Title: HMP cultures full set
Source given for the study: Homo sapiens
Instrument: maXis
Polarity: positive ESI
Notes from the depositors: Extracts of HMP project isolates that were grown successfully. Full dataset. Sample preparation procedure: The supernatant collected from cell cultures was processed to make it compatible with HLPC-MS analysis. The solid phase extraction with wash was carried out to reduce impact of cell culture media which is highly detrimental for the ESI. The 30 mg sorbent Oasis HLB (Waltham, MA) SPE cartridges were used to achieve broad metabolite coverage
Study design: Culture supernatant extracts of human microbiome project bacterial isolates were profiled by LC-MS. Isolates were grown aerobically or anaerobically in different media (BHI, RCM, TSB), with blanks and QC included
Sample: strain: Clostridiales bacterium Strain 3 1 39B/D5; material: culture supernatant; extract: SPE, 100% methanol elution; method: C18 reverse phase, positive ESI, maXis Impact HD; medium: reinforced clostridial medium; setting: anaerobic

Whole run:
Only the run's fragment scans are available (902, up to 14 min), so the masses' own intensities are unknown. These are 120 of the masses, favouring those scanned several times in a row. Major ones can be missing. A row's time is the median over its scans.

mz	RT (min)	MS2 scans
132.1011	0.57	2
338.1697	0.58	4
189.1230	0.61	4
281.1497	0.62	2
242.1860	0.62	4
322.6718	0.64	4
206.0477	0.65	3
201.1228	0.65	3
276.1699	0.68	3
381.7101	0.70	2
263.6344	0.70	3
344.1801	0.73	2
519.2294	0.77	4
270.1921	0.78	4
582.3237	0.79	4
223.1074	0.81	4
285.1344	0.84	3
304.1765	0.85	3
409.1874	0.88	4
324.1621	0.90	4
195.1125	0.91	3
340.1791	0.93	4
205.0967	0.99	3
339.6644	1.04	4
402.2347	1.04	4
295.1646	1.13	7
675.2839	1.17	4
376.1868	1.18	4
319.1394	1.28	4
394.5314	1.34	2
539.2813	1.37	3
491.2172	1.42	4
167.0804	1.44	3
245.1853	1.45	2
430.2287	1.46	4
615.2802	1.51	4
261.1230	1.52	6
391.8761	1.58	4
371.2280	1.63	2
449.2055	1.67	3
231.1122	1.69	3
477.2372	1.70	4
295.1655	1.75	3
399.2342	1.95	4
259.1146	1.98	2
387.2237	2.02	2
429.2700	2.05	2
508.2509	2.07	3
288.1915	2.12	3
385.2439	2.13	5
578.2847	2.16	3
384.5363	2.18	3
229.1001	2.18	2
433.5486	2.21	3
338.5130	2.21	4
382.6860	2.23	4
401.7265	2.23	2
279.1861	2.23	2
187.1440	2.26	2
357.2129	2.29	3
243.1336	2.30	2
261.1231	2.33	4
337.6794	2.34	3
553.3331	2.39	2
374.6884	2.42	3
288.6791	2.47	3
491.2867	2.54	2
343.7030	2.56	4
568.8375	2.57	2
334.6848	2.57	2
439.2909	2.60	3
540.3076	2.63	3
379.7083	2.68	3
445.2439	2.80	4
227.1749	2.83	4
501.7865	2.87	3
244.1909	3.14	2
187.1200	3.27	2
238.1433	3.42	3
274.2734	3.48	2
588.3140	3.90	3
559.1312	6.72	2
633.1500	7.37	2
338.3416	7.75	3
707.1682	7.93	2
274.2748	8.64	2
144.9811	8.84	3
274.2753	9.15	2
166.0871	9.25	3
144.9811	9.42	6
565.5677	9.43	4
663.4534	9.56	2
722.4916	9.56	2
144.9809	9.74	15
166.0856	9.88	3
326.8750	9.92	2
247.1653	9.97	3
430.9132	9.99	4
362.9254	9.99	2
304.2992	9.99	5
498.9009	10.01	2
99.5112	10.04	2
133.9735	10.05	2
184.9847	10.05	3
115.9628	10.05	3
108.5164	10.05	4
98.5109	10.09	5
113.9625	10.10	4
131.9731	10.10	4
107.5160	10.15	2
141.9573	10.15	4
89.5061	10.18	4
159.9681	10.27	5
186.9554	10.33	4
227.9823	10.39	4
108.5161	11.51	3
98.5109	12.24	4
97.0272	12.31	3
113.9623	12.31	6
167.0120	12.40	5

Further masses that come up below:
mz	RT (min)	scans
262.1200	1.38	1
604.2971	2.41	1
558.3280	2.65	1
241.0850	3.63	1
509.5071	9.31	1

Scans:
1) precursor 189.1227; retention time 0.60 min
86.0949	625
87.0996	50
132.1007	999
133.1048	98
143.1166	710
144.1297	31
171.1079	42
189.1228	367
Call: [M+H]+, C8H16N2O3, CC(C)CC(NC(=O)CN)C(=O)O, Gly-Leu [level 2] A positional isomer or stereoisomer could give the same spectrum.
Fragment ions:
  132.1007: C6H14NO2+
  143.1166: C7H15N2O+
  189.1228: C8H17N2O3+ (precursor)

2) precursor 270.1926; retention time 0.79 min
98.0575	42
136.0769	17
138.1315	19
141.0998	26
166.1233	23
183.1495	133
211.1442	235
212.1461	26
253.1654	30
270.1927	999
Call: [M+H]+ of C12H23N5O2; a weak lead is cyclo(L-Leu-Arg), CC(C)CC1NC(=O)C(CCCNC(=N)N)NC1=O or something close to it.
Fragment ions:
  166.1233: C10H16NO+
  183.1495: C10H19N2O+
  211.1442: C11H19N2O2+
  253.1654: C12H21N4O2+
  270.1927: C12H24N5O2+ (precursor)

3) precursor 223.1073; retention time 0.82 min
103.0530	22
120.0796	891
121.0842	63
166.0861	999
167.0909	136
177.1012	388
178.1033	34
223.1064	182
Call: C11H14N2O3, seen as [M+H]+. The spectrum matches Glycyl-L-phenylalanine, NCC(=O)NC(Cc1ccccc1)C(=O)O (MSI level 2).
Fragment ions:
  103.0530: C8H7+
  120.0796: C8H10N+ phenylalanine immonium
  166.0861: C9H12NO2+ (piece *NC(Cc1ccccc1)C(=O)O)
  177.1012: C10H13N2O+
  223.1064: C11H15N2O3+ (precursor)

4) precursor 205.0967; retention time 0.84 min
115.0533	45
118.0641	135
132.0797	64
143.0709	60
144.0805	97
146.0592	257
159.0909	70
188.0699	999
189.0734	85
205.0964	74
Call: [M+H]+ of Tryptophan (C11H12N2O2); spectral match. NC(Cc1c[nH]c2ccccc12)C(=O)O Ambiguous: O=C(O)CNCc1c[nH]c2ccccc12 fits too.
Fragment ions:
  115.0533: C9H7+
  118.0641: C8H8N+
  132.0797: C9H10N+
  144.0805: C10H10N+
  146.0592: C9H8NO+
  159.0909: C10H11N2+
  188.0699: C11H10NO2+
  205.0964: C11H13N2O2+ (precursor)

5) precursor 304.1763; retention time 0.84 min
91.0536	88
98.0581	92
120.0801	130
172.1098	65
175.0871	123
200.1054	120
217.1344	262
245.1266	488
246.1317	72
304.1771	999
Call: Likely N=C(N)NCCCC1NC(=O)C(Cc2ccccc2)NC1=O or a close isomer (C15H21N5O2, [M+H]+). Class: Carboxylic acids and derivatives.
Fragment ions:
  91.0536: C7H7+
  120.0801: C8H10N+
  175.0871: C10H11N2O+
  200.1054: C13H14NO+
  217.1344: C13H17N2O+
  245.1266: C14H17N2O2+
  304.1771: C15H22N5O2+ (precursor)

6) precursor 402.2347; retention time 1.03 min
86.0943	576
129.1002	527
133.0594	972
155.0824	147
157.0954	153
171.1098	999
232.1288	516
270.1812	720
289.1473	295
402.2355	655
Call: Likely formula C17H31N5O6 ([M+H]+, ion C17H32N5O6+).
Chance of each structure for C17H31N5O6 [M+H]+:
  7% CCC(C)C(N)C(=O)NCC(=O)NC(C(=O)NC(CC(N)=O)C(=O)O)C(C)C (in silico)
  5% CC(C)CC(N)C(=O)NCC(=O)NC(C(=O)NC(CC(N)=O)C(=O)O)C(C)C (in silico)
  88% something else
Fragment ions:
  133.0594: C4H9N2O3+
  232.1288: C9H18N3O4+
  270.1812: C13H24N3O3+
  402.2355: C17H32N5O6+ (precursor)

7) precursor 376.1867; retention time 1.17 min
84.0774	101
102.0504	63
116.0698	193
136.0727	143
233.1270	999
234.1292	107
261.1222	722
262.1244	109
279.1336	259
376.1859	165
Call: Likely Pro-Tyr-Pro, O=C(NC(Cc1ccc(O)cc1)C(=O)N1CCCC1C(=O)O)C1CCCN1 or a close isomer (C19H25N3O5, [M+H]+).
Fragment ions:
  116.0698: C5H10NO2+
  233.1270: C13H17N2O2+
  261.1222: C14H17N2O3+
  279.1336: C14H19N2O4+
  376.1859: C19H26N3O5+ (precursor)

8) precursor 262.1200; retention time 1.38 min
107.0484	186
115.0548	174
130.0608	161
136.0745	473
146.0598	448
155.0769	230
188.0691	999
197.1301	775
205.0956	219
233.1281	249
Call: [M+H]+ of C13H15N3O3; a weak lead is Glycyl-tryptophan, NCC(=O)NC(Cc1c[nH]c2ccccc12)C(=O)O or something close to it.
Fragment ions:
  107.0484: C7H7O+
  115.0548: C9H7+
  130.0608: C4H8N3O2+
  136.0745: C8H10NO+
  146.0598: C9H8NO+
  188.0691: C11H10NO2+
  205.0956: C11H13N2O2+

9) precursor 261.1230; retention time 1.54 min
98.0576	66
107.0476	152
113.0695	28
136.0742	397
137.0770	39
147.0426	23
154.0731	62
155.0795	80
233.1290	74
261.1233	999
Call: Level 3: C14H16N2O3 | [M+H]+ | cyclo(tyrosyl-prolyl) or isomer | O=C1C(Cc2ccc(O)cc2)N=C(O)C2CCCN12.
Fragment ions:
  107.0476: C7H7O+
  113.0695: C5H9N2O+
  136.0742: C8H10NO+
  147.0426: C9H7O2+
  154.0731: C7H10N2O2+•
  233.1290: C13H17N2O2+
  261.1233: C14H17N2O3+ (precursor)

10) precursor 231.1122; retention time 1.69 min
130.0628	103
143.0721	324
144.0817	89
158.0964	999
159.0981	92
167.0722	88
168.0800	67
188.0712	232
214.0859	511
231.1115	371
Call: Formula C13H14N2O2, ion [M+H]+. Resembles Tetrahydroharman-3-carboxylic acid (CC1NC(C(=O)O)Cc2c1[nH]c1ccccc21) but not peak for peak; possibly an isomer.
Fragment ions:
  143.0721: C10H9N+•
  158.0964: C11H12N+
  168.0800: C12H10N+
  188.0712: C11H10NO2+
  214.0859: C13H12NO2+
  231.1115: C13H15N2O2+ (precursor)

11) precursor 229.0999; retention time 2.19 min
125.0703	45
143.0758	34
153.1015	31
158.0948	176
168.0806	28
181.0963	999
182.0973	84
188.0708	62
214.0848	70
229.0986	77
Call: [M+H]+ of C10H16N2O2S; a weak lead is cyclo(methionylpropyl), CSCCC1NC(=O)C2CCCN2C1=O or something close to it.
Fragment ions:
  125.0703: C6H9N2O+
  181.0963: C9H13N2O2+
  229.0986: C10H17N2O2S+ (precursor)

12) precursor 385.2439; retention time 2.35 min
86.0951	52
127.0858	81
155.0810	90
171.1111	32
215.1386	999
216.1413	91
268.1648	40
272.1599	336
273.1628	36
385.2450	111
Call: Likely formula C18H32N4O5 ([M+H]+, ion C18H33N4O5+). Class: Polypeptides.
Chance of each structure for C18H32N4O5 [M+H]+:
  11% CCC(C)C(N)C(=O)NCC(=O)N1CCCC1C(=O)NC(C(=O)O)C(C)C (in silico)
  11% CC(C)CC(N)C(=O)NCC(=O)N1CCCC1C(=O)NC(C(=O)O)C(C)C (in silico)
  78% something else
Fragment ions:
  86.0951: C5H12N+
  127.0858: C6H11N2O+
  155.0810: C7H11N2O2+
  215.1386: C10H19N2O3+
  272.1599: C12H22N3O4+
  385.2450: C18H33N4O5+ (precursor)

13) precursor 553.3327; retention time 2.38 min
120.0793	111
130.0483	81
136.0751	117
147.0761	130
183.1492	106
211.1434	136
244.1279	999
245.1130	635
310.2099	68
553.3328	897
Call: [M+H]+ of C26H44N6O7; a weak lead is CC(C)CC(N)C(=O)N1CCCC1C(=O)NC(C(=O)N1CCCC1C(=O)NC(CCC(N)=O)C(=O)O)C(C)C or something close to it.
Fragment ions:
  120.0793: C8H10N+
  136.0751: C8H10NO+
  147.0761: C5H11N2O3+
  183.1492: C10H19N2O+
  211.1434: C11H19N2O2+
  244.1279: C10H18N3O4+
  553.3328: C26H45N6O7+ (precursor)

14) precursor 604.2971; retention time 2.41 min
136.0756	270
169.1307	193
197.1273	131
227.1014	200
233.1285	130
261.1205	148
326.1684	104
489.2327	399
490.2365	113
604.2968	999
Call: [M+H]+ of C29H41N5O9; a weak lead is beta-casochemotide-1, CC(C)C(NC(=O)C1CCCN1C(=O)C(N)Cc1ccc(O)cc1)C(=O)NC(CCC(=O)O)C(=O)N1CCCC1C(=O)O or something close to it.
Fragment ions:
  136.0756: C8H10NO+
  197.1273: C10H17N2O2+
  227.1014: C10H15N2O4+
  233.1285: C13H17N2O2+
  489.2327: C24H33N4O7+
  604.2968: C29H42N5O9+ (precursor)

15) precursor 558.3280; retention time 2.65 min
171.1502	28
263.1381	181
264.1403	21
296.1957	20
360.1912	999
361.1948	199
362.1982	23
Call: Likely CC(C)C(N)C(=O)NC(C(=O)N1CCCC1C(=O)N1CCCC1C(=O)NC(Cc1ccccc1)C(=O)O)C(C)C or a close isomer (C29H43N5O6, [M+H]+).
Fragment ions:
  263.1381: C14H19N2O3+
  360.1912: C19H26N3O4+

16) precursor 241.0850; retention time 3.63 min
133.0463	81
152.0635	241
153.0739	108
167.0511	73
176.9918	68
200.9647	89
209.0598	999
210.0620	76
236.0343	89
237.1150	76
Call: Likely Methyl 2-benzoylbenzoate, COC(=O)c1ccccc1C(=O)c1ccccc1 (C15H12O3, [M+H]+). This scan alone may not settle the call.
Chance of each structure for C15H12O3 [M+H]+:
  72% Methyl 2-benzoylbenzoate, COC(=O)c1ccccc1C(=O)c1ccccc1
  28% something else
Fragment ions:
  209.0598: C14H9O2+

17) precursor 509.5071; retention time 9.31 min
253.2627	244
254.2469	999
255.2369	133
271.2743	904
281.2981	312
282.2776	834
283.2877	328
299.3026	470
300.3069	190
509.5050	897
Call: Likely N-[2-(tetradecanoylamino)ethyl]hexadecanamide, CCCCCCCCCCCCCCCC(=O)NCCNC(=O)CCCCCCCCCCCCC or a close isomer (C32H64N2O2, [M+H]+).
Fragment ions:
  253.2627: C16H33N2+
  254.2469: C16H32NO+
  271.2743: C16H35N2O+
  282.2776: C18H36NO+
  299.3026: C18H39N2O+
  509.5050: C32H65N2O2+ (precursor)

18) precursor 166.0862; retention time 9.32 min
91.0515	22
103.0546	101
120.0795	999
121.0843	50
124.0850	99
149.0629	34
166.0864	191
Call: Likely Phenylalanine, NC(Cc1ccccc1)C(=O)O (C9H11NO2, [M+H]+). This scan alone may not settle the call.
Chance of each structure for C9H11NO2 [M+H]+:
  77% Phenylalanine, NC(Cc1ccccc1)C(=O)O
  23% something else
Fragment ions:
  103.0546: C8H7+
  120.0795: C8H10N+ phenylalanine immonium
  166.0864: C9H12NO2+ (precursor)

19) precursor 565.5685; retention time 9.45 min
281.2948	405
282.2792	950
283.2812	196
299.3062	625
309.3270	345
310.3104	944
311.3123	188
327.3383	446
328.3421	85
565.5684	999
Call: Likely N-[2-(hexadecanoylamino)ethyl]octadecanamide, CCCCCCCCCCCCCCCCCC(=O)NCCNC(=O)CCCCCCCCCCCCCCC or a close isomer (C36H72N2O2, [M+H]+).
Fragment ions:
  281.2948: C18H37N2+
  282.2792: C18H36NO+
  299.3062: C18H39N2O+
  309.3270: C20H41N2+
  310.3104: C20H40NO+
  327.3383: C20H43N2O+
  565.5684: C36H73N2O2+ (precursor)

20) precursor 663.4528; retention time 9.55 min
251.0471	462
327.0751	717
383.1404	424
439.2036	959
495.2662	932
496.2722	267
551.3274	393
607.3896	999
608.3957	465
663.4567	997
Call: C42H63O4P, [M+H]+: Tris(2,4-di-tert-butylphenyl)phosphate or an isomer (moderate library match). CC(C)(C)c1ccc(OP(=O)(Oc2ccc(C(C)(C)C)cc2C(C)(C)C)Oc2ccc(C(C)(C)C)cc2C(C)(C)C)c(C(C)(C)C)c1.
Fragment ions:
  327.0751: C18H16O4P+
  383.1404: C22H24O4P+
  439.2036: C26H32O4P+
  495.2662: C30H40O4P+
  551.3274: C34H48O4P+
  607.3896: C38H56O4P+
  663.4567: C42H64O4P+ (precursor)

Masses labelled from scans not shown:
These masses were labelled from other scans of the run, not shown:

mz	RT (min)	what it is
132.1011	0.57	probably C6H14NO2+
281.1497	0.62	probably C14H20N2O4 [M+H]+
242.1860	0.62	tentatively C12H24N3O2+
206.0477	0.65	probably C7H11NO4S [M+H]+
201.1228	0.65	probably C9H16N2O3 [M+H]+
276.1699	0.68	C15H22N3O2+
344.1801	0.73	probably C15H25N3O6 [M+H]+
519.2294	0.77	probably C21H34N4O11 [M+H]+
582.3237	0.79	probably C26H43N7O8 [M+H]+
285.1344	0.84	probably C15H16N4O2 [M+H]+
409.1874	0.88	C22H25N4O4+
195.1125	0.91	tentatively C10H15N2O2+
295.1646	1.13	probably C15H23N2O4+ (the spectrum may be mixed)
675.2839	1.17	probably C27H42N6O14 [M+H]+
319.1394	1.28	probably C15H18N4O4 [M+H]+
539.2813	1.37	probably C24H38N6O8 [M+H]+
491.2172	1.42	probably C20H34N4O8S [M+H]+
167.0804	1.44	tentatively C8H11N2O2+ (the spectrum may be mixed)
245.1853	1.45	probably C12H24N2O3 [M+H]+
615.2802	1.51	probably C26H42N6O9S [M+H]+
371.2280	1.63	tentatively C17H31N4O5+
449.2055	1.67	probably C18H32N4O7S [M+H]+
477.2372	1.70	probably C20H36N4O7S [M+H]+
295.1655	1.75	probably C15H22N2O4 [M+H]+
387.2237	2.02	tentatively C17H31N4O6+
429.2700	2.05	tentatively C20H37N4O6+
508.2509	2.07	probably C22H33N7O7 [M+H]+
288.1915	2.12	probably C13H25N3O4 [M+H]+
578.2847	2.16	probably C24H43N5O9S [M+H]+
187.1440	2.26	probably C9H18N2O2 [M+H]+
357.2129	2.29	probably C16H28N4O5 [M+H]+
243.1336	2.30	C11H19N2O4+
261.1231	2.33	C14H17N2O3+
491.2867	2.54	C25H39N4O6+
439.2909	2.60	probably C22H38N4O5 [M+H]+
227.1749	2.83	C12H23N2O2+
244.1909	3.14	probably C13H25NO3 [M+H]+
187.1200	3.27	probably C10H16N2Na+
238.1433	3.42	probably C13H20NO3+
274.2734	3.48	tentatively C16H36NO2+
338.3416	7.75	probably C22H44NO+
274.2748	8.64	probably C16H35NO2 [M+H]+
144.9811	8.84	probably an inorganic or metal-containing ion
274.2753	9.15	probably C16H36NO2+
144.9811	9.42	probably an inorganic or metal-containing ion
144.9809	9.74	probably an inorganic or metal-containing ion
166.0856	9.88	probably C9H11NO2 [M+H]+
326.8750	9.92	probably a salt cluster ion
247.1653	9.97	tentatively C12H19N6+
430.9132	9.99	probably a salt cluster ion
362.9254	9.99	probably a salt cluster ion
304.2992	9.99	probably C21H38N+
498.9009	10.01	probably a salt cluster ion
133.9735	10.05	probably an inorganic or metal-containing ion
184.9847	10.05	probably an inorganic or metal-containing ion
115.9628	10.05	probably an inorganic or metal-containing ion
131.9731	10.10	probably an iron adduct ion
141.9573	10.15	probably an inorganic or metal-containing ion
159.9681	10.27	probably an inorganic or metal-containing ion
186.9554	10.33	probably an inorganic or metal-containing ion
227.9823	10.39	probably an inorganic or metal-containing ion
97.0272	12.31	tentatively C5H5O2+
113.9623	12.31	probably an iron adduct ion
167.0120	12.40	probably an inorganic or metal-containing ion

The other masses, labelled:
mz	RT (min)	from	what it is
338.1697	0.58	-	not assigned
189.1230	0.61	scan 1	putatively Gly-Leu or an isomer, C8H16N2O3 [M+H]+
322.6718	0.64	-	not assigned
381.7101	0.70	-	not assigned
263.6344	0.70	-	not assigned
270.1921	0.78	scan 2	tentatively cyclo(L-Leu-Arg) or an isomer, C12H23N5O2 [M+H]+
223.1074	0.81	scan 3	putatively Glycyl-L-phenylalanine, C11H14N2O3 [M+H]+
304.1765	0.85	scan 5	likely N=C(N)NCCCC1NC(=O)C(Cc2ccccc2)NC1=O or an isomer, C15H21N5O2 [M+H]+
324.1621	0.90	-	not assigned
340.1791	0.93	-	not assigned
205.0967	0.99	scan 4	putatively Tryptophan or an isomer, C11H12N2O2 [M+H]+
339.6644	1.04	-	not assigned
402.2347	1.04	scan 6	probably C17H31N5O6 [M+H]+
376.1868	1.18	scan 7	likely Pro-Tyr-Pro or an isomer, C19H25N3O5 [M+H]+
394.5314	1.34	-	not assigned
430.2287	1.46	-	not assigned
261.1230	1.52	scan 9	tentatively cyclo(tyrosyl-prolyl) or an isomer, C14H16N2O3 [M+H]+
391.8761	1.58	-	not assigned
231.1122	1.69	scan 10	tentatively Tetrahydroharman-3-carboxylic acid or an isomer, C13H14N2O2 [M+H]+
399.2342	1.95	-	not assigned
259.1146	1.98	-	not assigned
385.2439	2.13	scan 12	probably C18H32N4O5 [M+H]+
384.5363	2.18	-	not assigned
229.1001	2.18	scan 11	tentatively cyclo(methionylpropyl) or an isomer, C10H16N2O2S [M+H]+
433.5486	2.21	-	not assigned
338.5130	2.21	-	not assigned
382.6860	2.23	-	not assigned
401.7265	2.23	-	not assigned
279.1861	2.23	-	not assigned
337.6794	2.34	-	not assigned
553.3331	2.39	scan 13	tentatively CC(C)CC(N)C(=O)N1CCCC1C(=O)NC(C(=O)N1CCCC1C(=O)NC(CCC(N)=O)C(=O)O)C(C)C or an isomer, C26H44N6O7 [M+H]+
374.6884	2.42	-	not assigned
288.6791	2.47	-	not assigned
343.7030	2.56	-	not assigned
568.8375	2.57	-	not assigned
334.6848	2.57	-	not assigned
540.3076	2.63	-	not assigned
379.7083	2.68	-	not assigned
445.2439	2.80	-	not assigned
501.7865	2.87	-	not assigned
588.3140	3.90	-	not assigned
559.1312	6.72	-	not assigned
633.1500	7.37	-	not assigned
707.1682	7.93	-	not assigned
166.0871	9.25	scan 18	likely Phenylalanine, C9H11NO2 [M+H]+
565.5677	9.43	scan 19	likely N-[2-(hexadecanoylamino)ethyl]octadecanamide or an isomer, C36H72N2O2 [M+H]+, usually a lab contaminant
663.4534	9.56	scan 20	tentatively Tris(2,4-di-tert-butylphenyl)phosphate or an isomer, C42H63O4P [M+H]+, usually a lab contaminant
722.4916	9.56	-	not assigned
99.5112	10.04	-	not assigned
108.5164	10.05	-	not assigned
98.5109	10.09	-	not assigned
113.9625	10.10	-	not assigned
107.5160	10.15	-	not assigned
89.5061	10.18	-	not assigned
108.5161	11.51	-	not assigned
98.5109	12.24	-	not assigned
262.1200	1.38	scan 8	tentatively Glycyl-tryptophan or an isomer, C13H15N3O3 [M+H]+
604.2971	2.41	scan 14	tentatively beta-casochemotide-1 or an isomer, C29H41N5O9 [M+H]+
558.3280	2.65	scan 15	likely CC(C)C(N)C(=O)NC(C(=O)N1CCCC1C(=O)N1CCCC1C(=O)NC(Cc1ccccc1)C(=O)O)C(C)C or an isomer, C29H43N5O6 [M+H]+
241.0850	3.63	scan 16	likely Methyl 2-benzoylbenzoate, C15H12O3 [M+H]+, usually a lab contaminant
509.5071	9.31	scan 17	likely N-[2-(tetradecanoylamino)ethyl]hexadecanamide or an isomer, C32H64N2O2 [M+H]+, usually a lab contaminant

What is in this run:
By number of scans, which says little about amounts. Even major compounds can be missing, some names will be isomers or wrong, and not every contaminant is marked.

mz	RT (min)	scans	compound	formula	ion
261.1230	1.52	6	tentatively cyclo(tyrosyl-prolyl) or an isomer	C14H16N2O3	[M+H]+
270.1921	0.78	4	tentatively cyclo(L-Leu-Arg) or an isomer	C12H23N5O2	[M+H]+
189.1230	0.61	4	putatively Gly-Leu or an isomer	C8H16N2O3	[M+H]+
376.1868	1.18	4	likely Pro-Tyr-Pro or an isomer	C19H25N3O5	[M+H]+
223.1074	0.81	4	putatively Glycyl-L-phenylalanine	C11H14N2O3	[M+H]+
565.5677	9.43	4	likely N-[2-(hexadecanoylamino)ethyl]octadecanamide or an isomer, usually a lab contaminant	C36H72N2O2	[M+H]+
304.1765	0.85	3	likely N=C(N)NCCCC1NC(=O)C(Cc2ccccc2)NC1=O or an isomer	C15H21N5O2	[M+H]+
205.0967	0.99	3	putatively Tryptophan or an isomer	C11H12N2O2	[M+H]+
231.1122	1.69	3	tentatively Tetrahydroharman-3-carboxylic acid or an isomer	C13H14N2O2	[M+H]+
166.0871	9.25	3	likely Phenylalanine	C9H11NO2	[M+H]+
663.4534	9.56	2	tentatively Tris(2,4-di-tert-butylphenyl)phosphate or an isomer, usually a lab contaminant	C42H63O4P	[M+H]+
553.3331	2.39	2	tentatively CC(C)CC(N)C(=O)N1CCCC1C(=O)NC(C(=O)N1CCCC1C(=O)NC(CCC(N)=O)C(=O)O)C(C)C or an isomer	C26H44N6O7	[M+H]+
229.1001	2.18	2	tentatively cyclo(methionylpropyl) or an isomer	C10H16N2O2S	[M+H]+
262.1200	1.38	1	tentatively Glycyl-tryptophan or an isomer	C13H15N3O3	[M+H]+
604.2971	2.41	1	tentatively beta-casochemotide-1 or an isomer	C29H41N5O9	[M+H]+
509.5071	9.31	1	likely N-[2-(tetradecanoylamino)ethyl]hexadecanamide or an isomer, usually a lab contaminant	C32H64N2O2	[M+H]+
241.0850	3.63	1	likely Methyl 2-benzoylbenzoate, usually a lab contaminant	C15H12O3	[M+H]+
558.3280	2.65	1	likely CC(C)C(N)C(=O)NC(C(=O)N1CCCC1C(=O)N1CCCC1C(=O)NC(Cc1ccccc1)C(=O)O)C(C)C or an isomer	C29H43N5O6	[M+H]+